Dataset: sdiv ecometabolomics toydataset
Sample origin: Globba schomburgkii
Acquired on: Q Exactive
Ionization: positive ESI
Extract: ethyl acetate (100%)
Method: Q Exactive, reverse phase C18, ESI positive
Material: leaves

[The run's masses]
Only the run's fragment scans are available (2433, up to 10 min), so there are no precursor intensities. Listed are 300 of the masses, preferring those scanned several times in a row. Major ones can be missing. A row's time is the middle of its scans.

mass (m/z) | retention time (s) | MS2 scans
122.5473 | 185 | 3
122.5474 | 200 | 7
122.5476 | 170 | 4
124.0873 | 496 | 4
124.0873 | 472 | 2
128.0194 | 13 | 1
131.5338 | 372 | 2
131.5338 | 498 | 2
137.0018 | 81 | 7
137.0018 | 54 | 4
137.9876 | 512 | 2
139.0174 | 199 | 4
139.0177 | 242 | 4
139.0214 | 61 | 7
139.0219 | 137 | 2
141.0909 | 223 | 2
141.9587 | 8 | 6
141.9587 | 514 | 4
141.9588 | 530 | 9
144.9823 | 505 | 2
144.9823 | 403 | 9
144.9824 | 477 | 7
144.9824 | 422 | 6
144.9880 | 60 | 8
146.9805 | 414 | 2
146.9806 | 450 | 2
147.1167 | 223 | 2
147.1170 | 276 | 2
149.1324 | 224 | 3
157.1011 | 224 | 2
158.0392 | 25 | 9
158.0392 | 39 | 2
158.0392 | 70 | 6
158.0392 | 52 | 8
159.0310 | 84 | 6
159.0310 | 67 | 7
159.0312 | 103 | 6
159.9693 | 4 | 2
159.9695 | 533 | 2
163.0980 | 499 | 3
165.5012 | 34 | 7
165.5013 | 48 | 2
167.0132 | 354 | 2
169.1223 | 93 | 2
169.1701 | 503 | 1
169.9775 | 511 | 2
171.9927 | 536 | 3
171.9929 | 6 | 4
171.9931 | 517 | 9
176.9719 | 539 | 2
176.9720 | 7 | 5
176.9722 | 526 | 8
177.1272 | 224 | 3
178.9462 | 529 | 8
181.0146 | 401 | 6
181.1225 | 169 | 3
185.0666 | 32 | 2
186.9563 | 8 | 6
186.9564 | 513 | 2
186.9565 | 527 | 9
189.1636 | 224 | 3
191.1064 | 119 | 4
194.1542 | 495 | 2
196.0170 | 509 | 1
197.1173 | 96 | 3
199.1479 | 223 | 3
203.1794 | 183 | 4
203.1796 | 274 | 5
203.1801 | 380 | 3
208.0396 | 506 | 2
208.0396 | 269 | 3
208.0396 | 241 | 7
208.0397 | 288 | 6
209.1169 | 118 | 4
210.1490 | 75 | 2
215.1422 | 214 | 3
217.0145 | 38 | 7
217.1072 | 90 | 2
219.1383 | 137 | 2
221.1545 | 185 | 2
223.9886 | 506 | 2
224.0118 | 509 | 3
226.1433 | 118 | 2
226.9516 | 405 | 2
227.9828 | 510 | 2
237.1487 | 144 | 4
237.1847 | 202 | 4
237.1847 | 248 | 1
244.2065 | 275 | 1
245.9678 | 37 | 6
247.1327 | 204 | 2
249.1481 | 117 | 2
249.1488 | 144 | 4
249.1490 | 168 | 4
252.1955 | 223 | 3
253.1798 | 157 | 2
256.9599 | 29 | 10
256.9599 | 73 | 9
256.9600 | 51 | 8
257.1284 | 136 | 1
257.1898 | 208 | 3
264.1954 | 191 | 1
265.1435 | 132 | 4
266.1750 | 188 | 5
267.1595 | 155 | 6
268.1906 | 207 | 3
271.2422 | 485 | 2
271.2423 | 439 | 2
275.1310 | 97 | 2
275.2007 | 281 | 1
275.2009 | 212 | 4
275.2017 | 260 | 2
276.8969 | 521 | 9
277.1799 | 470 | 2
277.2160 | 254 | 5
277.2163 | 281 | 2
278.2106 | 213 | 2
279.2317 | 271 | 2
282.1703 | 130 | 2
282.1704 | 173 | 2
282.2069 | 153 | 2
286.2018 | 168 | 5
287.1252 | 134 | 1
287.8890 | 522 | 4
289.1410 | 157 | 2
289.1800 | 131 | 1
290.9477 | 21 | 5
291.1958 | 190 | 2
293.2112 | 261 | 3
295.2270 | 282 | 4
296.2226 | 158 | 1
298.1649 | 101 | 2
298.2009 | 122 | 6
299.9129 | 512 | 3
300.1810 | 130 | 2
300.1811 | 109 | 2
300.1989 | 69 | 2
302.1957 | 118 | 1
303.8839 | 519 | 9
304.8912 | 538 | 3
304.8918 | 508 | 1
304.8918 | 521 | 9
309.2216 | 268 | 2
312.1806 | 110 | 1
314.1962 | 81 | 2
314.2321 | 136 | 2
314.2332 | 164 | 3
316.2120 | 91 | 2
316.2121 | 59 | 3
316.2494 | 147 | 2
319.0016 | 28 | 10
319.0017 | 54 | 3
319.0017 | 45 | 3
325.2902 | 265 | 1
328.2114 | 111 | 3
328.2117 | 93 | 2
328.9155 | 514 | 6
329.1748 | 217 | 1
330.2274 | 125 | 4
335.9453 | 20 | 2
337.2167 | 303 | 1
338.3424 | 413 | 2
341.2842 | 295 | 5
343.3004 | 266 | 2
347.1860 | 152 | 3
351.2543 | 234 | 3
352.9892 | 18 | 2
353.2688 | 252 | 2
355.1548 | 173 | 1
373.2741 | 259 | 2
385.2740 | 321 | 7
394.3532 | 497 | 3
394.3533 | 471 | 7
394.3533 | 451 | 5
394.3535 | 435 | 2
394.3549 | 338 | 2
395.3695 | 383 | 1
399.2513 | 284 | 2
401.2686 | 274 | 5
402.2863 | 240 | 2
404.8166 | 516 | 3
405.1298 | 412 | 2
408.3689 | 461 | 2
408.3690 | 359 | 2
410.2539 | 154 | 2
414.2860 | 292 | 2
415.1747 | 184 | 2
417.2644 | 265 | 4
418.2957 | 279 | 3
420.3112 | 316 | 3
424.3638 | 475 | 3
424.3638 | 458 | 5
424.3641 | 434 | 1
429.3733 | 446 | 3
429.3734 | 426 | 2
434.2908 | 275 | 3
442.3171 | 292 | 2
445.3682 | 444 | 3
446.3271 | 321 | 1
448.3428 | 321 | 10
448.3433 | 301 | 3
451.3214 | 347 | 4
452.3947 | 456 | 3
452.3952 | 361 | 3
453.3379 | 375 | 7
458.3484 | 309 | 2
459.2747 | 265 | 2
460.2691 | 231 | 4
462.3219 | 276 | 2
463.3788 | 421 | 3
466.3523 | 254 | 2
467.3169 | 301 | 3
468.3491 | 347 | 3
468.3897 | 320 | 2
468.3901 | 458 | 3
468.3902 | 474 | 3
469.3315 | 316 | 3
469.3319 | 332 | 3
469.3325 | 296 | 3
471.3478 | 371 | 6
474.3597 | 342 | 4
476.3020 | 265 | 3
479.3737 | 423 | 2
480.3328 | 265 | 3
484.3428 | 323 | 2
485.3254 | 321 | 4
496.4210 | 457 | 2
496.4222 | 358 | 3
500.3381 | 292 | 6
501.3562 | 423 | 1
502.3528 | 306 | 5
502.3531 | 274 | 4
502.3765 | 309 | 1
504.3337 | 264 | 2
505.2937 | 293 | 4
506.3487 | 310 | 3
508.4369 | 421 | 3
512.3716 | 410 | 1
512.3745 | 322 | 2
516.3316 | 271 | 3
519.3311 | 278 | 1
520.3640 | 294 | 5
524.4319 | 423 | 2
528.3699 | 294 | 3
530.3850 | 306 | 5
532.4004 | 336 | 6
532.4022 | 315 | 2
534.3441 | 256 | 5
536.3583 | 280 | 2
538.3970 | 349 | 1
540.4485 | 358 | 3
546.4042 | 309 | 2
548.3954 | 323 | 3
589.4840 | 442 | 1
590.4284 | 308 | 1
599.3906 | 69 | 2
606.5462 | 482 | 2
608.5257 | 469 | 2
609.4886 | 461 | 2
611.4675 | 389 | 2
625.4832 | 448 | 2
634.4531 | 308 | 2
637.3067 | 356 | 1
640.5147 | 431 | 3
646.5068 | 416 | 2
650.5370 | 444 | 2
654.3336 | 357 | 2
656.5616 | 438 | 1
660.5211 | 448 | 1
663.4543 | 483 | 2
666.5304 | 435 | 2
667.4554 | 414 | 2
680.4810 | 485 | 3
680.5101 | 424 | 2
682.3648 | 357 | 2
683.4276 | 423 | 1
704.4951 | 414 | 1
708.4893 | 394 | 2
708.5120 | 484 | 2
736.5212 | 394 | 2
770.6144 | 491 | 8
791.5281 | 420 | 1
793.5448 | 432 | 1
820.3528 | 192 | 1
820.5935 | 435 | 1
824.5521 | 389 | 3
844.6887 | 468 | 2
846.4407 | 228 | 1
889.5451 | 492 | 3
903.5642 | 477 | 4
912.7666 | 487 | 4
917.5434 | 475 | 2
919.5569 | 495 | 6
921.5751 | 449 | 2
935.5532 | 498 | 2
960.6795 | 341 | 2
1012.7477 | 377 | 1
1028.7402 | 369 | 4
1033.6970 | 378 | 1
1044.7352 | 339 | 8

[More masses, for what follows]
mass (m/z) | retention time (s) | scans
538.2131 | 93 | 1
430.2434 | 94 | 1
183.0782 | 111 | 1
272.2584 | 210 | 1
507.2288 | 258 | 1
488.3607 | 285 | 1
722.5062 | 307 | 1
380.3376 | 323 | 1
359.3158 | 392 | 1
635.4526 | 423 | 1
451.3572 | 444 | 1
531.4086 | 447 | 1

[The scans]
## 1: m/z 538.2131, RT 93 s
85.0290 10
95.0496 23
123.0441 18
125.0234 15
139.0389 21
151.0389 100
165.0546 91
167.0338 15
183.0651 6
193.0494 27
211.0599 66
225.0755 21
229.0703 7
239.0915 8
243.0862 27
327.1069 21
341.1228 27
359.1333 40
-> [M+NH4]+ of C22H32O14; a weak lead is COC(=O)C1=COC(OC2OC(CO)C(O)C(O)C2O)C2C(C)OC(=O)C(C)(O)C(C)OC(=O)CC12 or something close to it.
Annotated peaks:
m/z 359.1333 C16H23O9+ (C6H13NO5 lost)
m/z 341.1228 C16H21O8+ (C6H15NO6 lost)
m/z 327.1069 C15H19O8+
m/z 243.0862 C11H15O6+
m/z 239.0915 C12H15O5+
m/z 229.0703 C10H13O6+
m/z 225.0755 C11H13O5+
m/z 211.0599 C10H11O5+
m/z 193.0494 C10H9O4+
m/z 183.0651 C9H11O4+
m/z 167.0338 C8H7O4+
m/z 165.0546 C9H9O3+
m/z 151.0389 C8H7O3+
m/z 139.0389 C7H7O3+
m/z 125.0234 C6H5O3+
m/z 123.0441 C7H7O2+
m/z 95.0496 C6H7O+
m/z 85.0290 C4H5O2+
Chance of each structure for C22H32O14 [M+NH4]+:
COC(=O)C1=COC(OC2OC(CO)C(O)C(O)C2O)C2C(C)OC(=O)C(C)(O)C(C)OC(=O)CC12, p=15%
not listed, p=85%

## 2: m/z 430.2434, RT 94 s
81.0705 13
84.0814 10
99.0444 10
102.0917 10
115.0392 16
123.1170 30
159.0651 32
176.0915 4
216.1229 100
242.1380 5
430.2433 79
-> [M+H]+ of C21H35NO8, probably COC(=O)CCC(=O)OCCN1C(C)(C)CC(OC(=O)CCC(=O)OC)CC1(C)C. Likely class: Carboxylic acids and derivatives.
Annotated peaks:
m/z 430.2433 C21H36NO8+ (precursor)
m/z 242.1380 C12H20NO4+ (C9H16O4 lost)
m/z 216.1229 C10H18NO4+
m/z 176.0915 C7H14NO4+
m/z 159.0651 C7H11O4+
m/z 123.1170 C9H15+
m/z 115.0392 C5H7O3+
m/z 102.0917 C5H12NO+
m/z 99.0444 C5H7O2+
m/z 84.0814 C5H10N+ tetrahydropyridinium (piperidine type)
m/z 81.0705 C6H9+
Chance of each structure for C21H35NO8 [M+H]+:
COC(=O)CCC(=O)OCCN1C(C)(C)CC(OC(=O)CCC(=O)OC)CC1(C)C, p=78%
not listed, p=22%

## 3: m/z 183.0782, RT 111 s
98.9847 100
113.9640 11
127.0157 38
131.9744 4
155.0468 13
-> Triethyl phosphate, CCOP(=O)(OCC)OCC; C6H15O4P, [M+H]+. No standard was run.
Annotated peaks:
m/z 155.0468 C4H12O4P+ (C2H4 lost)
m/z 127.0157 C2H8O4P+ (C4H8 lost)
m/z 98.9847 H4O4P+ (C6H12 lost)
Chance of each structure for C6H15O4P [M+H]+:
Triethyl phosphate, CCOP(=O)(OCC)OCC, p=97%
not listed, p=3%

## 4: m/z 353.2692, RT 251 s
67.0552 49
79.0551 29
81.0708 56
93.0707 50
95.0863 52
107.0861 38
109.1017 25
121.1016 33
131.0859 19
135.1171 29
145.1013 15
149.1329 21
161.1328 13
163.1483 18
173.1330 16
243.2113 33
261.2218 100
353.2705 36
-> A weak lead: MG 18:3, C21H36O4, [M+H]+.
Annotated peaks:
m/z 353.2705 C21H37O4+ (precursor)
m/z 261.2218 C18H29O+ (C3H8O3 lost)
m/z 243.2113 C18H27+
m/z 173.1330 C13H17+
m/z 163.1483 C12H19+ (C9H18O4 lost)
m/z 161.1328 C12H17+ (C9H20O4 lost)
m/z 149.1329 C11H17+
m/z 145.1013 C11H13+
m/z 135.1171 C10H15+
m/z 131.0859 C10H11+
m/z 121.1016 C9H13+
m/z 109.1017 C8H13+
m/z 107.0861 C8H11+
m/z 95.0863 C7H11+
m/z 93.0707 C7H9+
m/z 81.0708 C6H9+
m/z 79.0551 C6H7+
m/z 67.0552 C5H7+

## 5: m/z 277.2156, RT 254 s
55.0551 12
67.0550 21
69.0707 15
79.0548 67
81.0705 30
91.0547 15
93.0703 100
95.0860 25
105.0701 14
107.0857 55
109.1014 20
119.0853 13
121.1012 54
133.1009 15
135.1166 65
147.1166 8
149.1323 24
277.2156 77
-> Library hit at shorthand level: FA 18:3;O | C18H30O3 | [M+H-H2O]+. Class: fatty acid.
Annotated peaks:
m/z 277.2156 C18H29O2+ (precursor)
m/z 149.1323 C11H17+ (C7H12O2 lost)
m/z 147.1166 C11H15+ (C7H14O2 lost)
m/z 135.1166 C10H15+ (C8H14O2 lost)
m/z 133.1009 C10H13+ (C8H16O2 lost)
m/z 121.1012 C9H13+ (C9H16O2 lost)
m/z 119.0853 C9H11+ (C9H18O2 lost)
m/z 109.1014 C8H13+ (C10H16O2 lost)
m/z 107.0857 C8H11+ (C10H18O2 lost)
m/z 105.0701 C8H9+ (C10H20O2 lost)
m/z 95.0860 C7H11+ (C11H18O2 lost)
m/z 93.0703 C7H9+ (C11H20O2 lost)
m/z 91.0547 C7H7+ (C11H22O2 lost)
m/z 81.0705 C6H9+ (C12H20O2 lost)
m/z 79.0548 C6H7+ (C12H22O2 lost)
m/z 69.0707 C5H9+
m/z 67.0550 C5H7+
m/z 55.0551 C4H7+

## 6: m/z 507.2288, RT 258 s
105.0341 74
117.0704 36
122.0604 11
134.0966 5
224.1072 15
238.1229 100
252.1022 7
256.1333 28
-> [M+H]+, C32H30N2O4, O=C(NC(COC(=O)C(Cc1ccccc1)NC(=O)c1ccccc1)Cc1ccccc1)c1ccccc1, Asperphenamate [level 2] A positional isomer or stereoisomer could give the same spectrum. (Carboxylic acids and derivatives).
Annotated peaks:
m/z 256.1333 C16H18NO2+
m/z 252.1022 C16H14NO2+
m/z 238.1229 C16H16NO+
m/z 224.1072 C15H14NO+
m/z 134.0966 C9H12N+
m/z 122.0604 C7H8NO+
m/z 117.0704 C9H9+
m/z 105.0341 C7H5O+ benzoyl

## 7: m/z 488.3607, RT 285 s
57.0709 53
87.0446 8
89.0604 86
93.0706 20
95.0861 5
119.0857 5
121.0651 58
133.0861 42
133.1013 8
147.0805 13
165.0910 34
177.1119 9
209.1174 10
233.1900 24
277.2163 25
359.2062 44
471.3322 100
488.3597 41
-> [M+NH4]+ of C26H46O7, probably CC(C)(C)CC(C)(C)c1ccc(OCCOCCOCCOCCOCCOCCO)cc1. Likely class: Benzene and substituted derivatives.
Annotated peaks:
m/z 488.3597 C26H50NO7+ (precursor)
m/z 471.3322 C26H47O7+ (NH3 lost)
m/z 359.2062 C18H31O7+ (C8H19N lost)
m/z 233.1900 C16H25O+
m/z 209.1174 C12H17O3+
m/z 165.0910 C10H13O2+
m/z 147.0805 C10H11O+
m/z 133.1013 C10H13+
m/z 121.0651 C8H9O+
m/z 119.0857 C9H11+
m/z 95.0861 C7H11+
m/z 93.0706 C7H9+
m/z 87.0446 C4H7O2+
m/z 57.0709 C4H9+
Chance of each structure for C26H46O7 [M+NH4]+:
CC(C)(C)CC(C)(C)c1ccc(OCCOCCOCCOCCOCCOCCO)cc1, p=77%
not listed, p=23%

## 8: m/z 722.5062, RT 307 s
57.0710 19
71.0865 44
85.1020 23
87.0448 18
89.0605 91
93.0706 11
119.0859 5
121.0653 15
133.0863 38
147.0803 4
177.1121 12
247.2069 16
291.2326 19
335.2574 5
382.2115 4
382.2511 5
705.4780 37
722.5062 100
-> [M+NH4]+ of C37H68O12; a weak lead is CCCCCCCCCc1ccc(OCCOCCOCCOCCOCCOCCOCCOCCOCCOCCOCCO)cc1 or something close to it. Likely class: Phenol ethers.
Annotated peaks:
m/z 722.5062 C37H72NO12+ (precursor)
m/z 705.4780 C37H69O12+ (NH3 lost)
m/z 335.2574 C21H35O3+
m/z 291.2326 C19H31O2+
m/z 247.2069 C17H27O+
m/z 177.1121 C8H17O4+
m/z 147.0803 C10H11O+
m/z 133.0863 C6H13O3+
m/z 121.0653 C8H9O+
m/z 119.0859 C9H11+
m/z 93.0706 C7H9+
m/z 89.0605 C4H9O2+
m/z 87.0448 C4H7O2+
m/z 85.1020 C6H13+
m/z 71.0865 C5H11+
m/z 57.0710 C4H9+
Chance of each structure for C37H68O12 [M+NH4]+:
CCCCCCCCCc1ccc(OCCOCCOCCOCCOCCOCCOCCOCCOCCOCCOCCO)cc1, p=37%
CCCCCCC(C)(C)c1ccc(OCCOCCOCCOCCOCCOCCOCCOCCOCCOCCOCCO)cc1, p=11%
CCC(C)CCC(CC)c1ccc(OCCOCCOCCOCCOCCOCCOCCOCCOCCOCCOCCO)cc1, p=6%
not listed, p=46%

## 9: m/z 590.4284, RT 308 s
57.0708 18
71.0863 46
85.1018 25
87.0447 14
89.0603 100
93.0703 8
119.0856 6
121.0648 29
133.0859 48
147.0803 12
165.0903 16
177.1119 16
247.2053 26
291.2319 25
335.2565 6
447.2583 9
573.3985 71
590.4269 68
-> [M+NH4]+ of C31H56O9; a weak lead is CCCCCCCCCc1ccc(OCCOCCOCCOCCOCCOCCOCCOCCO)cc1 or something close to it. Likely class: Phenol ethers.
Annotated peaks:
m/z 590.4269 C31H60NO9+ (precursor)
m/z 573.3985 C31H57O9+ (NH3 lost)
m/z 447.2583 C22H39O9+ (C9H21N lost)
m/z 291.2319 C19H31O2+
m/z 247.2053 C17H27O+
m/z 165.0903 C10H13O2+
m/z 147.0803 C10H11O+
m/z 121.0648 C8H9O+
m/z 119.0856 C9H11+
m/z 93.0703 C7H9+
m/z 87.0447 C4H7O2+
m/z 85.1018 C6H13+
m/z 71.0863 C5H11+
m/z 57.0708 C4H9+
Chance of each structure for C31H56O9 [M+NH4]+:
CCCCCCCCCc1ccc(OCCOCCOCCOCCOCCOCCOCCOCCO)cc1, p=42%
CCCCCCC(C)(C)c1ccc(OCCOCCOCCOCCOCCOCCOCCOCCO)cc1, p=7%
CCC(C)CCC(CC)c1ccc(OCCOCCOCCOCCOCCOCCOCCOCCO)cc1, p=3%
not listed, p=48%

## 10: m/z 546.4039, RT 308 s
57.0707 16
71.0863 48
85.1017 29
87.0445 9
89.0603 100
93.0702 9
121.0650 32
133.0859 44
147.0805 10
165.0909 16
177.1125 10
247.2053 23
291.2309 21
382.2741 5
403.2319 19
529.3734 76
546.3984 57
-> [M+NH4]+ of C29H52O8; best candidate, uncertain: CCCCCCCCCc1ccc(OCCOCCOCCOCCOCCOCCOCCO)cc1. Likely class: Phenol ethers.
Annotated peaks:
m/z 546.3984 C29H56NO8+ (precursor)
m/z 529.3734 C29H53O8+ (NH3 lost)
m/z 403.2319 C20H35O8+ (C9H21N lost)
m/z 291.2309 C19H31O2+
m/z 247.2053 C17H27O+
m/z 165.0909 C10H13O2+
m/z 147.0805 C10H11O+
m/z 121.0650 C8H9O+
m/z 93.0702 C7H9+
m/z 87.0445 C4H7O2+
m/z 85.1017 C6H13+
m/z 71.0863 C5H11+
m/z 57.0707 C4H9+
Chance of each structure for C29H52O8 [M+NH4]+:
CCCCCCCCCc1ccc(OCCOCCOCCOCCOCCOCCOCCO)cc1, p=55%
CCCCCCC(C)(C)c1ccc(OCCOCCOCCOCCOCCOCCOCCO)cc1, p=9%
CCC(C)CCC(CC)c1ccc(OCCOCCOCCOCCOCCOCCOCCO)cc1, p=4%
not listed, p=32%

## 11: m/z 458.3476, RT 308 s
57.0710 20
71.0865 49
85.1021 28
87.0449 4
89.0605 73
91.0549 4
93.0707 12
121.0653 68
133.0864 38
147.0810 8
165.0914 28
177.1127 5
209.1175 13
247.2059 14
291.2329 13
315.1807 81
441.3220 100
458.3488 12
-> [M+NH4]+ of C25H44O6; a weak lead is CCCCCCC(C)(C)c1ccc(OCCOCCOCCOCCOCCO)cc1 or something close to it. Likely class: Benzene and substituted derivatives.
Annotated peaks:
m/z 458.3488 C25H48NO6+ (precursor)
m/z 441.3220 C25H45O6+ (NH3 lost)
m/z 315.1807 C16H27O6+ (C9H21N lost)
m/z 247.2059 C17H27O+
m/z 209.1175 C12H17O3+
m/z 165.0914 C10H13O2+
m/z 147.0810 C10H11O+
m/z 121.0653 C8H9O+
m/z 93.0707 C7H9+
m/z 91.0549 C7H7+
m/z 87.0449 C4H7O2+
m/z 85.1021 C6H13+
m/z 71.0865 C5H11+
m/z 57.0710 C4H9+
Chance of each structure for C25H44O6 [M+NH4]+:
CCCCCCC(C)(C)c1ccc(OCCOCCOCCOCCOCCO)cc1, p=40%
CCCCCCCCCc1ccc(OCCOCCOCCOCCOCCO)cc1, p=12%
CCC(C)CCC(CC)c1ccc(OCCOCCOCCOCCOCCO)cc1, p=3%
not listed, p=45%

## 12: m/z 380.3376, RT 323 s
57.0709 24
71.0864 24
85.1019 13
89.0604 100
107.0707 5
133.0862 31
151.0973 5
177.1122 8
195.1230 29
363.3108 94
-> [M+NH4]+ of C20H42O5; probably 3,6,9,12-Tetraoxatetracosan-1-ol, CCCCCCCCCCCCOCCOCCOCCOCCO or a near isomer. Likely class: Organooxygen compounds.
Annotated peaks:
m/z 363.3108 C20H43O5+ (NH3 lost)
m/z 195.1230 C8H19O5+ (C12H27N lost)
m/z 151.0973 C6H15O4+
m/z 107.0707 C4H11O3+
m/z 85.1019 C6H13+
m/z 71.0864 C5H11+
m/z 57.0709 C4H9+

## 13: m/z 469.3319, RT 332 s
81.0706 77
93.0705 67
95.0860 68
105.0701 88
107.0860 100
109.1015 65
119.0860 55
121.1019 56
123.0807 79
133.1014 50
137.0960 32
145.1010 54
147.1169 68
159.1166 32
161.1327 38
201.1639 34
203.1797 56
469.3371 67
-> C30H44O4, [M+H]+: C1CC(C)(C(=O)O)CC2=C3CC(=O)C4C5(C)CCC(=O)C(C)(C)C5CCC4(C)C3(C)CCC12C or an isomer (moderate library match).
Annotated peaks:
m/z 469.3371 C30H45O4+ (precursor)
m/z 161.1327 C12H17+
m/z 159.1166 C12H15+
m/z 147.1169 C11H15+
m/z 145.1010 C11H13+
m/z 137.0960 C9H13O+
m/z 133.1014 C10H13+
m/z 123.0807 C8H11O+
m/z 121.1019 C9H13+
m/z 119.0860 C9H11+
m/z 109.1015 C8H13+
m/z 107.0860 C8H11+
m/z 105.0701 C8H9+
m/z 95.0860 C7H11+
m/z 93.0705 C7H9+
m/z 81.0706 C6H9+

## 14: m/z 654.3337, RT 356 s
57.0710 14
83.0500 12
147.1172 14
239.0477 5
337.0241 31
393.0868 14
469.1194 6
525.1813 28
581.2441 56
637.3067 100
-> [M+NH4]+ of C33H50O8P2; best candidate, uncertain: CC(C)(C)c1ccc(OP2(=O)OCC3(CO2)COP(=O)(Oc2ccc(C(C)(C)C)cc2C(C)(C)C)OC3)c(C(C)(C)C)c1.
Annotated peaks:
m/z 637.3067 C33H51O8P2+ (NH3 lost)
m/z 581.2441 C29H43O8P2+ (C4H11N lost)
m/z 525.1813 C25H35O8P2+ (C8H19N lost)
m/z 469.1194 C21H27O8P2+ (C12H27N lost)
m/z 393.0868 C15H23O8P2+
m/z 337.0241 C11H15O8P2+
m/z 239.0477 C11H12O4P+
m/z 147.1172 C11H15+
m/z 83.0500 C5H7O+
m/z 57.0710 C4H9+
Chance of each structure for C33H50O8P2 [M+NH4]+:
CC(C)(C)c1ccc(OP2(=O)OCC3(CO2)COP(=O)(Oc2ccc(C(C)(C)C)cc2C(C)(C)C)OC3)c(C(C)(C)C)c1, p=51%
not listed, p=49%

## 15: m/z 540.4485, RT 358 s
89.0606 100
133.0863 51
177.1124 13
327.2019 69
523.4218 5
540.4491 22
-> [M+NH4]+ of C28H58O8; a weak lead is CCCCCCCCCCCCCCOCCOCCOCCOCCOCCOCCOCCO or something close to it. Likely class: Organooxygen compounds.
Annotated peaks:
m/z 540.4491 C28H62NO8+ (precursor)
m/z 523.4218 C28H59O8+ (NH3 lost)
m/z 327.2019 C14H31O8+

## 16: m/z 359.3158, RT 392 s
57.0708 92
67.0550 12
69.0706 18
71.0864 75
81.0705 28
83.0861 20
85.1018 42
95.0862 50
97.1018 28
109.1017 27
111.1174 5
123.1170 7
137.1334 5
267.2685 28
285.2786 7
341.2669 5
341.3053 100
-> [M+H]+ of MG 18:0, C21H42O4; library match, given at the level the spectrum supports. Branching and the place of the chain on the backbone are not determined. Class: monoacylglycerol.
Annotated peaks:
m/z 341.3053 C21H41O3+ (H2O lost)
m/z 285.2786 C18H37O2+ (C3H6O2 lost)
m/z 267.2685 C18H35O+ (C3H8O3 lost)
m/z 137.1334 C10H17+
m/z 123.1170 C9H15+
m/z 111.1174 C8H15+
m/z 109.1017 C8H13+
m/z 97.1018 C7H13+
m/z 95.0862 C7H11+
m/z 85.1018 C6H13+
m/z 83.0861 C6H11+
m/z 81.0705 C6H9+
m/z 71.0864 C5H11+
m/z 69.0706 C5H9+
m/z 67.0550 C5H7+
m/z 57.0708 C4H9+

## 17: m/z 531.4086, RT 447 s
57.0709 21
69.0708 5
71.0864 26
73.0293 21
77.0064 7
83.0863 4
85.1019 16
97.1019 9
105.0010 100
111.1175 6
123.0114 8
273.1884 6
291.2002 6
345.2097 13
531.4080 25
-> C30H58O5S, [M+H]+: CCCCCCCCCCCCOC(=O)CCSCCC(=O)OCCCCCCC(O)CCCCC or an isomer (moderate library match). Chain isomers are possible.
Annotated peaks:
m/z 531.4080 C30H59O5S+ (precursor)
m/z 345.2097 C18H33O4S+ (C12H26O lost)
m/z 291.2002 C15H31O3S+
m/z 273.1884 C15H29O2S+
m/z 123.0114 C3H7O3S+
m/z 111.1175 C8H15+
m/z 105.0010 C3H5O2S+
m/z 97.1019 C7H13+
m/z 85.1019 C6H13+
m/z 83.0863 C6H11+
m/z 77.0064 C2H5OS+
m/z 73.0293 C3H5O2+
m/z 71.0864 C5H11+

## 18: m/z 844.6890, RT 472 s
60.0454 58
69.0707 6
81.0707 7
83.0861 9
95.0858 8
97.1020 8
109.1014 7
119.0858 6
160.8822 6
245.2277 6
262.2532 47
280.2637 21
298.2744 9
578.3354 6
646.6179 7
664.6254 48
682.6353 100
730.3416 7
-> A weak lead: HexCer 42:1;O4, C48H93NO10, [M+H]+.
Annotated peaks:
m/z 682.6353 C42H84NO5+ (C6H10O5 lost)
m/z 664.6254 C42H82NO4+ (C6H12O6 lost)
m/z 646.6179 C42H80NO3+ (C6H14O7 lost)
m/z 298.2744 C18H36NO2+
m/z 280.2637 C18H34NO+
m/z 262.2532 C18H32N+
m/z 245.2277 C18H29+
m/z 119.0858 C9H11+
m/z 109.1014 C8H13+
m/z 97.1020 C7H13+
m/z 95.0858 C7H11+
m/z 83.0861 C6H11+
m/z 81.0707 C6H9+
m/z 69.0707 C5H9+
m/z 60.0454 C2H6NO+

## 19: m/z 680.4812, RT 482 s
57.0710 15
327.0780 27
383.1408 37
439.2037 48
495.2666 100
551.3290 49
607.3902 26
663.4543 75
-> [M+NH4]+ of C42H63O4P, probably Tris(2,4-di-tert-butylphenyl)phosphate, CC(C)(C)c1ccc(OP(=O)(Oc2ccc(C(C)(C)C)cc2C(C)(C)C)Oc2ccc(C(C)(C)C)cc2C(C)(C)C)c(C(C)(C)C)c1. Likely class: Organic phosphoric acids and derivatives.
Annotated peaks:
m/z 663.4543 C42H64O4P+ (NH3 lost)
m/z 607.3902 C38H56O4P+ (C4H11N lost)
m/z 551.3290 C34H48O4P+ (C8H19N lost)
m/z 495.2666 C30H40O4P+ (C12H27N lost)
m/z 439.2037 C26H32O4P+
m/z 383.1408 C22H24O4P+
m/z 327.0780 C18H16O4P+
m/z 57.0710 C4H9+
Chance of each structure for C42H63O4P [M+NH4]+:
Tris(2,4-di-tert-butylphenyl)phosphate, CC(C)(C)c1ccc(OP(=O)(Oc2ccc(C(C)(C)C)cc2C(C)(C)C)Oc2ccc(C(C)(C)C)cc2C(C)(C)C)c(C(C)(C)C)c1, p=84%
not listed, p=16%

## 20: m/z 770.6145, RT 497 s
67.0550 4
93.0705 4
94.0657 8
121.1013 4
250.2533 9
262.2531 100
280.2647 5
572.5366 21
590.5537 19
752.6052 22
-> Lipid HexCer 38:2;O3 (C44H83NO9, [M+H]+); chains and positions are not fixed.
Annotated peaks:
m/z 752.6052 C44H82NO8+ (H2O lost)
m/z 590.5537 C38H72NO3+ (C6H12O6 lost)
m/z 280.2647 C18H34NO+
m/z 262.2531 C18H32N+
m/z 250.2533 C17H32N+
m/z 121.1013 C9H13+
m/z 94.0657 C6H8N+
m/z 93.0705 C7H9+
m/z 67.0550 C5H7+

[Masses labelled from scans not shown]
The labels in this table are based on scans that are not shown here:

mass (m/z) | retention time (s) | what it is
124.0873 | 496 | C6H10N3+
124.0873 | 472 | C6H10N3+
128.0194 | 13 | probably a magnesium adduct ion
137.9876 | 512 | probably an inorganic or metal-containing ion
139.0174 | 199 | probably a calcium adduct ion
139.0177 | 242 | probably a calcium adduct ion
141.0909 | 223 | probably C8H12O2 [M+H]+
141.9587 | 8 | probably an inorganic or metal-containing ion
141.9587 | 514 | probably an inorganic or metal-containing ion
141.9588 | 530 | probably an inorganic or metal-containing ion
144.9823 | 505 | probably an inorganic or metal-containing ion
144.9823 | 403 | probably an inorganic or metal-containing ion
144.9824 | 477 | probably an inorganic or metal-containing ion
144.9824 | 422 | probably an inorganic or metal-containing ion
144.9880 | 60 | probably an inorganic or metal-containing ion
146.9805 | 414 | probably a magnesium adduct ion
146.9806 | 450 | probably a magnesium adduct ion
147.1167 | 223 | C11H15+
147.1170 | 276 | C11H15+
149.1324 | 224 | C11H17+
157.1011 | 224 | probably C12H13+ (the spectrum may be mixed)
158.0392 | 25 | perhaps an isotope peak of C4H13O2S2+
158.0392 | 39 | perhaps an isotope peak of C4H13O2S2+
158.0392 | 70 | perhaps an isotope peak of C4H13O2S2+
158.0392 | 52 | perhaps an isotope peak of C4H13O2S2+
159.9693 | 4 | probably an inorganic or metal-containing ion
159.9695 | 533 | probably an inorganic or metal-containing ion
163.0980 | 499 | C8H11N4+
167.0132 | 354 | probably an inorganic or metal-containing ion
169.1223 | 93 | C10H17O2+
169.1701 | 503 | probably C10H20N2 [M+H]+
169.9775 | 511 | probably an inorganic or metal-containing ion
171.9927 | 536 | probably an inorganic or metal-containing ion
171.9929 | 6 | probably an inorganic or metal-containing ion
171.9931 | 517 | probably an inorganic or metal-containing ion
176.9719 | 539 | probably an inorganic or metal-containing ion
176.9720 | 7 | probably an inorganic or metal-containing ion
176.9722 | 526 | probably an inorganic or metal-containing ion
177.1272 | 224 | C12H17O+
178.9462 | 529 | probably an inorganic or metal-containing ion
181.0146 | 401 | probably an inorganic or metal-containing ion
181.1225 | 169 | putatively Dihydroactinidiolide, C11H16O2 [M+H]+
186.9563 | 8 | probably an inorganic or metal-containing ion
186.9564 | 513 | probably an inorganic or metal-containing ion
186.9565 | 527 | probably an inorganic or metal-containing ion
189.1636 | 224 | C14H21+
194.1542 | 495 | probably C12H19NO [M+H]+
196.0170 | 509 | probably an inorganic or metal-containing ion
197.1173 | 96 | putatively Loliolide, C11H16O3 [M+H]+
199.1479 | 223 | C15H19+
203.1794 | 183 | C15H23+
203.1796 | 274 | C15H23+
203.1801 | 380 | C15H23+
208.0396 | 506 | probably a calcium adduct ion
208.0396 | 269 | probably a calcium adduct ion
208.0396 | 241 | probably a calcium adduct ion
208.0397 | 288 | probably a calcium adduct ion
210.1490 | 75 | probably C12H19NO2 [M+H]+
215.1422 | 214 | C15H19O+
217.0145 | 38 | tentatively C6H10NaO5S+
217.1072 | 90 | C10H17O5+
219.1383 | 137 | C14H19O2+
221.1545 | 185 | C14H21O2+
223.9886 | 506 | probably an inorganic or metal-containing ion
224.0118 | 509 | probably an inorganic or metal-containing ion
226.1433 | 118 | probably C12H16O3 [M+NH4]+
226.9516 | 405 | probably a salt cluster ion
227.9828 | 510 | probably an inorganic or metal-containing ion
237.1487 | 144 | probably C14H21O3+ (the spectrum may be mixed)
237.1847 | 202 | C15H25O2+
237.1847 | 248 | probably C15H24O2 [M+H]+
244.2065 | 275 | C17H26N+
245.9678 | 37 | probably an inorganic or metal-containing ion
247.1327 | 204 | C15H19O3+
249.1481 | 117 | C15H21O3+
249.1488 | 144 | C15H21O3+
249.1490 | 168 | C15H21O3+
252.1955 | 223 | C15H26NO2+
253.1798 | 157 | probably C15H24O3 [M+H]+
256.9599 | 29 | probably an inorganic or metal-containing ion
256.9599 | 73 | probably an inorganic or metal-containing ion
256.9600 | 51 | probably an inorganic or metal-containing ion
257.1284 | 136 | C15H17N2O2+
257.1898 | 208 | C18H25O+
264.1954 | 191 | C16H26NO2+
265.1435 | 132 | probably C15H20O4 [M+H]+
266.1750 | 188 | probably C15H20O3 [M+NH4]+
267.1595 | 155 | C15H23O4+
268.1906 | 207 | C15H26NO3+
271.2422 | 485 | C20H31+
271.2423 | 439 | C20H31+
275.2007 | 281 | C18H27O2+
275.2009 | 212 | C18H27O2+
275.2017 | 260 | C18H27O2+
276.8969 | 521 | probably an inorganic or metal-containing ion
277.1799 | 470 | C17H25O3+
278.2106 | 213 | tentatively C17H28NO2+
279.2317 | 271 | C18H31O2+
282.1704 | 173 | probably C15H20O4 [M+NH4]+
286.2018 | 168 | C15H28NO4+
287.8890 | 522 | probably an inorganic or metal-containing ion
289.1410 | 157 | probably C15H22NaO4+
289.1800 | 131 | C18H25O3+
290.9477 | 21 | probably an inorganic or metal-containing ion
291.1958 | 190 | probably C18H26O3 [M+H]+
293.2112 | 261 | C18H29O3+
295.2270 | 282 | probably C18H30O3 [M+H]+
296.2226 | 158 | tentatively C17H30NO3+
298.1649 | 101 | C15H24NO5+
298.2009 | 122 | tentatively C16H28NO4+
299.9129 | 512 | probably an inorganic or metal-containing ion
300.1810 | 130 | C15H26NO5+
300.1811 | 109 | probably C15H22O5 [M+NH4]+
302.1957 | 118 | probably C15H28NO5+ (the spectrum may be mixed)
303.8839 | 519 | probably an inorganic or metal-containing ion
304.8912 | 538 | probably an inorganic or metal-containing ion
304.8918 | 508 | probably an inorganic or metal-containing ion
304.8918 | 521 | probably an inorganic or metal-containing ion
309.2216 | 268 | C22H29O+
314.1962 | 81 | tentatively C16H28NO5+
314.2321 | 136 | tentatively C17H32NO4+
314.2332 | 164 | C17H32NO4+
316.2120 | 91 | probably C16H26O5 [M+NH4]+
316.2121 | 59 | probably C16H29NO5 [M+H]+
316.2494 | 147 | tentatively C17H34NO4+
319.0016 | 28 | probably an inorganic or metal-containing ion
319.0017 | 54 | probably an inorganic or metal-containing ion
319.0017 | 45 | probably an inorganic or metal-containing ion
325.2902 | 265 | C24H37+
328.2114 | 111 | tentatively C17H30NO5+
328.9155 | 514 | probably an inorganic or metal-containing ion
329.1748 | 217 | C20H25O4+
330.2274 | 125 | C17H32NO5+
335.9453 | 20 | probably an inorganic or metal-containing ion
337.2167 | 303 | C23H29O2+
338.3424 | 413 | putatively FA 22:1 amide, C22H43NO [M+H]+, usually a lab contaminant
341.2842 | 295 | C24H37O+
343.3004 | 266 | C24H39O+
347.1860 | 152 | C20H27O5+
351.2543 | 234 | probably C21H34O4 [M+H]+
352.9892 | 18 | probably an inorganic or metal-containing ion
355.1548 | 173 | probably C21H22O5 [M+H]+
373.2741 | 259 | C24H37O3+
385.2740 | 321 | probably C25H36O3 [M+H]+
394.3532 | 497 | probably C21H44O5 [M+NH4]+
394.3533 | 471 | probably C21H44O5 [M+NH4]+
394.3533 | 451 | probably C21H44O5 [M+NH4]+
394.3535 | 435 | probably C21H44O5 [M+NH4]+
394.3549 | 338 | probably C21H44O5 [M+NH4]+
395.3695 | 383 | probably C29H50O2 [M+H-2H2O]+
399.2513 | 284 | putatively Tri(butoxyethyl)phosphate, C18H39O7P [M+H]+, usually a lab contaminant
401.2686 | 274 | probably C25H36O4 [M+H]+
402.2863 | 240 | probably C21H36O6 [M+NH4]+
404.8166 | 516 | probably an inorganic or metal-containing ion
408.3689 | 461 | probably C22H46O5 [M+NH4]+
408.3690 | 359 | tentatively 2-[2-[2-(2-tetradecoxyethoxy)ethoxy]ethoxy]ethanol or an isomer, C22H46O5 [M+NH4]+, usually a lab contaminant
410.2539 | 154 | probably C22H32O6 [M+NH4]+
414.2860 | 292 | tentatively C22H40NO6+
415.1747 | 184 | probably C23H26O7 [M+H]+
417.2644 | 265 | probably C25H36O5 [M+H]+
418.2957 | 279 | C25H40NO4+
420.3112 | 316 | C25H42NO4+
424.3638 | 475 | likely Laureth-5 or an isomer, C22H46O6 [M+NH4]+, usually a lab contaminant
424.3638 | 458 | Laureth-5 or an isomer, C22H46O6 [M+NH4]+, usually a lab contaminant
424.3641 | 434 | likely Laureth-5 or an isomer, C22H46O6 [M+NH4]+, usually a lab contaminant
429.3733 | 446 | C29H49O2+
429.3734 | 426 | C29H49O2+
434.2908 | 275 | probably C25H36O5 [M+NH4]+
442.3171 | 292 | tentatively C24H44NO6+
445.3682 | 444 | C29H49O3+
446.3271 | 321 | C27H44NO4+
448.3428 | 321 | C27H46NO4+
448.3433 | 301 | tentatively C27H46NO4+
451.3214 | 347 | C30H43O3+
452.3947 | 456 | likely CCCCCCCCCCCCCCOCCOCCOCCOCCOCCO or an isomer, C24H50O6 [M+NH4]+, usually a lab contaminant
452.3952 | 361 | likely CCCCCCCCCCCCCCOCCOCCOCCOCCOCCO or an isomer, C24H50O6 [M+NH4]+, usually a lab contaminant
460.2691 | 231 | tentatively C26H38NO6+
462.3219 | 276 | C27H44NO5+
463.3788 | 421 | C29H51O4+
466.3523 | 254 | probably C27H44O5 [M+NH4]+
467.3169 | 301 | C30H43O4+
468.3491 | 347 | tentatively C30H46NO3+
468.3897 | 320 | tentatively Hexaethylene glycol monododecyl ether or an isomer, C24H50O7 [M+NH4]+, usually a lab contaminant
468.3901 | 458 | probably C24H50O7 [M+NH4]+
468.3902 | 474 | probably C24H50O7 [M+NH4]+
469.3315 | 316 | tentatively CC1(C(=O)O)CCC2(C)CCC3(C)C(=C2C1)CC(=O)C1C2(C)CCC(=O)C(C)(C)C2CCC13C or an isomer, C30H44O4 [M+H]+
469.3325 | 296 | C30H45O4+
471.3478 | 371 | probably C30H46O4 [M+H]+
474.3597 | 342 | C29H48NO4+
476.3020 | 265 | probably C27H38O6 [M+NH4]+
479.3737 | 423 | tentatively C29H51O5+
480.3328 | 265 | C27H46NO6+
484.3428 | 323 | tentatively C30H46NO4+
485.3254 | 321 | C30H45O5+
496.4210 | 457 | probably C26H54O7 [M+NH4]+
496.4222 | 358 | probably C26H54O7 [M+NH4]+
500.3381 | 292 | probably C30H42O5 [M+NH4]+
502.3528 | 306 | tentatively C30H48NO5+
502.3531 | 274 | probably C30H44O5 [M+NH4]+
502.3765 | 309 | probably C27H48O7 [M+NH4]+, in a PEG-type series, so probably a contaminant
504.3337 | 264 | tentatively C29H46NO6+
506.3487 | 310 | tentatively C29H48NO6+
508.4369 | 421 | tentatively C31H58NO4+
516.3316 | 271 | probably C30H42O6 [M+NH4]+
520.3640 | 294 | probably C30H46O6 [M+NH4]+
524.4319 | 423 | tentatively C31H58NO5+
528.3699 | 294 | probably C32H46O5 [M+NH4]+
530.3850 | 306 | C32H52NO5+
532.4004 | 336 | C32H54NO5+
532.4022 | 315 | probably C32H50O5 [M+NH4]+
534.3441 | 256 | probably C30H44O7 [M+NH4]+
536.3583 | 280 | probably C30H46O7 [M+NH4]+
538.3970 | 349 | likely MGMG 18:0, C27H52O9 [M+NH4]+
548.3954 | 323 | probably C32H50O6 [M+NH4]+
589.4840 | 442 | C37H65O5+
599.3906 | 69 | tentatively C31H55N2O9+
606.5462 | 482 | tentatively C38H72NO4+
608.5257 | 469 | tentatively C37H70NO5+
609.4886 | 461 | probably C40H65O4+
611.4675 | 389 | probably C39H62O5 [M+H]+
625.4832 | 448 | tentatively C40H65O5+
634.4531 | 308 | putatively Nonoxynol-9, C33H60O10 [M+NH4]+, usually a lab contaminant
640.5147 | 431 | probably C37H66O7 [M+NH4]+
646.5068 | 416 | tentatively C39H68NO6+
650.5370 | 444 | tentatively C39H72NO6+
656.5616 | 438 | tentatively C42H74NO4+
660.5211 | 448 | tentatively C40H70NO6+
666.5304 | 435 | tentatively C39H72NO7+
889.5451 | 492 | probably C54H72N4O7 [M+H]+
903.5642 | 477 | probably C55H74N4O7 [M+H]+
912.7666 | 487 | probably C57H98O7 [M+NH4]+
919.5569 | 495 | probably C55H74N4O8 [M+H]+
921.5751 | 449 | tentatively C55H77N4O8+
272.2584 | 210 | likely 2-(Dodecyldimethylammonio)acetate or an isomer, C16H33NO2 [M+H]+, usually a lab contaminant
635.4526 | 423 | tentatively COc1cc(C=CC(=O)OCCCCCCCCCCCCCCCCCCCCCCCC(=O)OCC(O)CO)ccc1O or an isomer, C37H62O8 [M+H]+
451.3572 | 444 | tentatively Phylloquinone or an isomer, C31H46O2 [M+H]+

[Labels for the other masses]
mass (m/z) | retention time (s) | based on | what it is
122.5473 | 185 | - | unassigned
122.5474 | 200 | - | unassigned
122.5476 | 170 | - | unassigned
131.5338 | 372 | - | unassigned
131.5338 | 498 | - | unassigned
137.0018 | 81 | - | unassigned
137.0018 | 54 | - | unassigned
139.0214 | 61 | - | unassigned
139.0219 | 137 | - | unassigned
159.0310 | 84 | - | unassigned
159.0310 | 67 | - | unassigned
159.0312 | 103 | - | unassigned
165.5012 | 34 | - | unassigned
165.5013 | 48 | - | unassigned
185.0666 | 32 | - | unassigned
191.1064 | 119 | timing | probably [M+H-H2O]+ of the molecule that gives 226.1433 (C12H16O3)
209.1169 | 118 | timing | probably [M+H]+ of the molecule that gives 226.1433 (C12H16O3)
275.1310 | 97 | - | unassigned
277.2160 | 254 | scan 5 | putatively FA 18:3;O, C18H30O3 [M+H-H2O]+
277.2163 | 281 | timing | probably [M+H-H2O]+ of the molecule that gives 295.2270 (C18H30O3)
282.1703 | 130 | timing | probably [M+NH4]+ of the molecule that gives 265.1435 (C15H20O4)
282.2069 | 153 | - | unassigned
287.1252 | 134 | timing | probably [M+Na]+ of the molecule that gives 265.1435 (C15H20O4)
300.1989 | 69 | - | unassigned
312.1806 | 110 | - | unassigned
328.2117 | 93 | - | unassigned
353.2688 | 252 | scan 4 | tentatively MG 18:3, C21H36O4 [M+H]+
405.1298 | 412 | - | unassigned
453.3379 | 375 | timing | probably [M+H-H2O]+ of the molecule that gives 471.3478 (C30H46O4)
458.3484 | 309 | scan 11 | tentatively CCCCCCC(C)(C)c1ccc(OCCOCCOCCOCCOCCO)cc1 or an isomer, C25H44O6 [M+NH4]+, usually a lab contaminant
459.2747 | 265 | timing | probably [M+H]+ of the molecule that gives 476.3020 (C27H38O6)
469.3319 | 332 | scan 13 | tentatively CC1(C(=O)O)CCC2(C)CCC3(C)C(=C2C1)CC(=O)C1C2(C)CCC(=O)C(C)(C)C2CCC13C or an isomer, C30H44O4 [M+H]+
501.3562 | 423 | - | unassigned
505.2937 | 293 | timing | probably [M+Na]+ of the molecule that gives 500.3381 (C30H42O5)
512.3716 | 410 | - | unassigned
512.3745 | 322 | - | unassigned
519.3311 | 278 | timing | probably [M+H]+ of the molecule that gives 536.3583 (C30H46O7)
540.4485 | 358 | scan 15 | tentatively CCCCCCCCCCCCCCOCCOCCOCCOCCOCCOCCOCCO or an isomer, C28H58O8 [M+NH4]+, usually a lab contaminant
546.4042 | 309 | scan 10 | tentatively CCCCCCCCCc1ccc(OCCOCCOCCOCCOCCOCCOCCO)cc1, C29H52O8 [M+NH4]+, usually a lab contaminant
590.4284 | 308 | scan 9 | tentatively CCCCCCCCCc1ccc(OCCOCCOCCOCCOCCOCCOCCOCCO)cc1 or an isomer, C31H56O9 [M+NH4]+, usually a lab contaminant
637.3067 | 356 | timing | probably [M+H]+ of the molecule that gives 654.3336 (C33H50O8P2), usually a lab contaminant
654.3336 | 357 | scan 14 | tentatively CC(C)(C)c1ccc(OP2(=O)OCC3(CO2)COP(=O)(Oc2ccc(C(C)(C)C)cc2C(C)(C)C)OC3)c(C(C)(C)C)c1, C33H50O8P2 [M+NH4]+, usually a lab contaminant
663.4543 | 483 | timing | probably [M+H]+ of the molecule that gives 680.4810 (likely Tris(2,4-di-tert-butylphenyl)phosphate), usually a lab contaminant
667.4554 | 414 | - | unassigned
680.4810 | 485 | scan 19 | likely Tris(2,4-di-tert-butylphenyl)phosphate, C42H63O4P [M+NH4]+, usually a lab contaminant
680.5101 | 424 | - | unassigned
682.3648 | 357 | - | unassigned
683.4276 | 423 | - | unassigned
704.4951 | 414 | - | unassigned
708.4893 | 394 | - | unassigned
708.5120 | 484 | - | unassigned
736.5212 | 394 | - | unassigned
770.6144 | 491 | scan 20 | HexCer 38:2;O3, C44H83NO9 [M+H]+
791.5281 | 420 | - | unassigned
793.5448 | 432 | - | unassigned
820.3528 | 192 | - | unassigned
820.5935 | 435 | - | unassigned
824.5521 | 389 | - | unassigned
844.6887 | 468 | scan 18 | tentatively HexCer 42:1;O4, C48H93NO10 [M+H]+
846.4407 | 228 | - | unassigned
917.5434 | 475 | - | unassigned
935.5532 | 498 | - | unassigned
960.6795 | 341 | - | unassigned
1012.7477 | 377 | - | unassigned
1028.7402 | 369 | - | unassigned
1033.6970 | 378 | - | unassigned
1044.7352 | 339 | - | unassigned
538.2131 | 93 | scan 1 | tentatively COC(=O)C1=COC(OC2OC(CO)C(O)C(O)C2O)C2C(C)OC(=O)C(C)(O)C(C)OC(=O)CC12 or an isomer, C22H32O14 [M+NH4]+
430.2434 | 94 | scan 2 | likely COC(=O)CCC(=O)OCCN1C(C)(C)CC(OC(=O)CCC(=O)OC)CC1(C)C, C21H35NO8 [M+H]+, usually a lab contaminant
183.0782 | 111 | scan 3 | Triethyl phosphate, C6H15O4P [M+H]+, usually a lab contaminant
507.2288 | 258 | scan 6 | putatively Asperphenamate, C32H30N2O4 [M+H]+
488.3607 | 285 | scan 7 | likely CC(C)(C)CC(C)(C)c1ccc(OCCOCCOCCOCCOCCOCCO)cc1, C26H46O7 [M+NH4]+, usually a lab contaminant
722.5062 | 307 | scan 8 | tentatively CCCCCCCCCc1ccc(OCCOCCOCCOCCOCCOCCOCCOCCOCCOCCOCCO)cc1 or an isomer, C37H68O12 [M+NH4]+, usually a lab contaminant
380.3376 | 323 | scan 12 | likely 3,6,9,12-Tetraoxatetracosan-1-ol or an isomer, C20H42O5 [M+NH4]+, usually a lab contaminant
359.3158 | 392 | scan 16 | putatively MG 18:0, C21H42O4 [M+H]+
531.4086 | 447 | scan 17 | tentatively CCCCCCCCCCCCOC(=O)CCSCCC(=O)OCCCCCCC(O)CCCCC or an isomer, C30H58O5S [M+H]+, usually a lab contaminant

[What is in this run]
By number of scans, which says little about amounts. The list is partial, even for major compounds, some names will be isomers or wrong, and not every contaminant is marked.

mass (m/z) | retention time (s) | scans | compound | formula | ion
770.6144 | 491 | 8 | HexCer 38:2;O3 | C44H83NO9 | [M+H]+
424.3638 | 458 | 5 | Laureth-5 or an isomer, usually a lab contaminant | C22H46O6 | [M+NH4]+
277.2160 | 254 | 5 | putatively FA 18:3;O | C18H30O3 | [M+H-H2O]+
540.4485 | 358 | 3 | tentatively CCCCCCCCCCCCCCOCCOCCOCCOCCOCCOCCOCCO or an isomer, usually a lab contaminant | C28H58O8 | [M+NH4]+
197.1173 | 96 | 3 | putatively Loliolide | C11H16O3 | [M+H]+
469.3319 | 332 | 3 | tentatively CC1(C(=O)O)CCC2(C)CCC3(C)C(=C2C1)CC(=O)C1C2(C)CCC(=O)C(C)(C)C2CCC13C or an isomer | C30H44O4 | [M+H]+
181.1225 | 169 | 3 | putatively Dihydroactinidiolide | C11H16O2 | [M+H]+
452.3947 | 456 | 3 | likely CCCCCCCCCCCCCCOCCOCCOCCOCCOCCO or an isomer, usually a lab contaminant | C24H50O6 | [M+NH4]+
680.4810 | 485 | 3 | likely Tris(2,4-di-tert-butylphenyl)phosphate, usually a lab contaminant | C42H63O4P | [M+NH4]+
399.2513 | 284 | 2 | putatively Tri(butoxyethyl)phosphate, usually a lab contaminant | C18H39O7P | [M+H]+
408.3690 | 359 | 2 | tentatively 2-[2-[2-(2-tetradecoxyethoxy)ethoxy]ethoxy]ethanol or an isomer, usually a lab contaminant | C22H46O5 | [M+NH4]+
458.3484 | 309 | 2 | tentatively CCCCCCC(C)(C)c1ccc(OCCOCCOCCOCCOCCO)cc1 or an isomer, usually a lab contaminant | C25H44O6 | [M+NH4]+
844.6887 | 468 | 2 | tentatively HexCer 42:1;O4 | C48H93NO10 | [M+H]+
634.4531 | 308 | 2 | putatively Nonoxynol-9, usually a lab contaminant | C33H60O10 | [M+NH4]+
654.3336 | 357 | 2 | tentatively CC(C)(C)c1ccc(OP2(=O)OCC3(CO2)COP(=O)(Oc2ccc(C(C)(C)C)cc2C(C)(C)C)OC3)c(C(C)(C)C)c1, usually a lab contaminant | C33H50O8P2 | [M+NH4]+
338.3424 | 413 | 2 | putatively FA 22:1 amide, usually a lab contaminant | C22H43NO | [M+H]+
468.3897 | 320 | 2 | tentatively Hexaethylene glycol monododecyl ether or an isomer, usually a lab contaminant | C24H50O7 | [M+NH4]+
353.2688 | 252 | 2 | tentatively MG 18:3 | C21H36O4 | [M+H]+
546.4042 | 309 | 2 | tentatively CCCCCCCCCc1ccc(OCCOCCOCCOCCOCCOCCOCCO)cc1, usually a lab contaminant | C29H52O8 | [M+NH4]+
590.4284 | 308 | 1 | tentatively CCCCCCCCCc1ccc(OCCOCCOCCOCCOCCOCCOCCOCCO)cc1 or an isomer, usually a lab contaminant | C31H56O9 | [M+NH4]+
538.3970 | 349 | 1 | likely MGMG 18:0 | C27H52O9 | [M+NH4]+
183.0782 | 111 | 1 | Triethyl phosphate, usually a lab contaminant | C6H15O4P | [M+H]+
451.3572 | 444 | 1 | tentatively Phylloquinone or an isomer | C31H46O2 | [M+H]+
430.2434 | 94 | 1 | likely COC(=O)CCC(=O)OCCN1C(C)(C)CC(OC(=O)CCC(=O)OC)CC1(C)C, usually a lab contaminant | C21H35NO8 | [M+H]+
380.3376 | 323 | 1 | likely 3,6,9,12-Tetraoxatetracosan-1-ol or an isomer, usually a lab contaminant | C20H42O5 | [M+NH4]+
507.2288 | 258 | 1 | putatively Asperphenamate | C32H30N2O4 | [M+H]+
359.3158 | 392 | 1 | putatively MG 18:0 | C21H42O4 | [M+H]+
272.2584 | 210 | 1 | likely 2-(Dodecyldimethylammonio)acetate or an isomer, usually a lab contaminant | C16H33NO2 | [M+H]+
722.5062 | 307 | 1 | tentatively CCCCCCCCCc1ccc(OCCOCCOCCOCCOCCOCCOCCOCCOCCOCCOCCO)cc1 or an isomer, usually a lab contaminant | C37H68O12 | [M+NH4]+
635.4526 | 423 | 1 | tentatively COc1cc(C=CC(=O)OCCCCCCCCCCCCCCCCCCCCCCCC(=O)OCC(O)CO)ccc1O or an isomer | C37H62O8 | [M+H]+
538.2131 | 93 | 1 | tentatively COC(=O)C1=COC(OC2OC(CO)C(O)C(O)C2O)C2C(C)OC(=O)C(C)(O)C(C)OC(=O)CC12 or an isomer | C22H32O14 | [M+NH4]+
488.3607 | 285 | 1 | likely CC(C)(C)CC(C)(C)c1ccc(OCCOCCOCCOCCOCCOCCO)cc1, usually a lab contaminant | C26H46O7 | [M+NH4]+
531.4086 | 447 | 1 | tentatively CCCCCCCCCCCCOC(=O)CCSCCC(=O)OCCCCCCC(O)CCCCC or an isomer, usually a lab contaminant | C30H58O5S | [M+H]+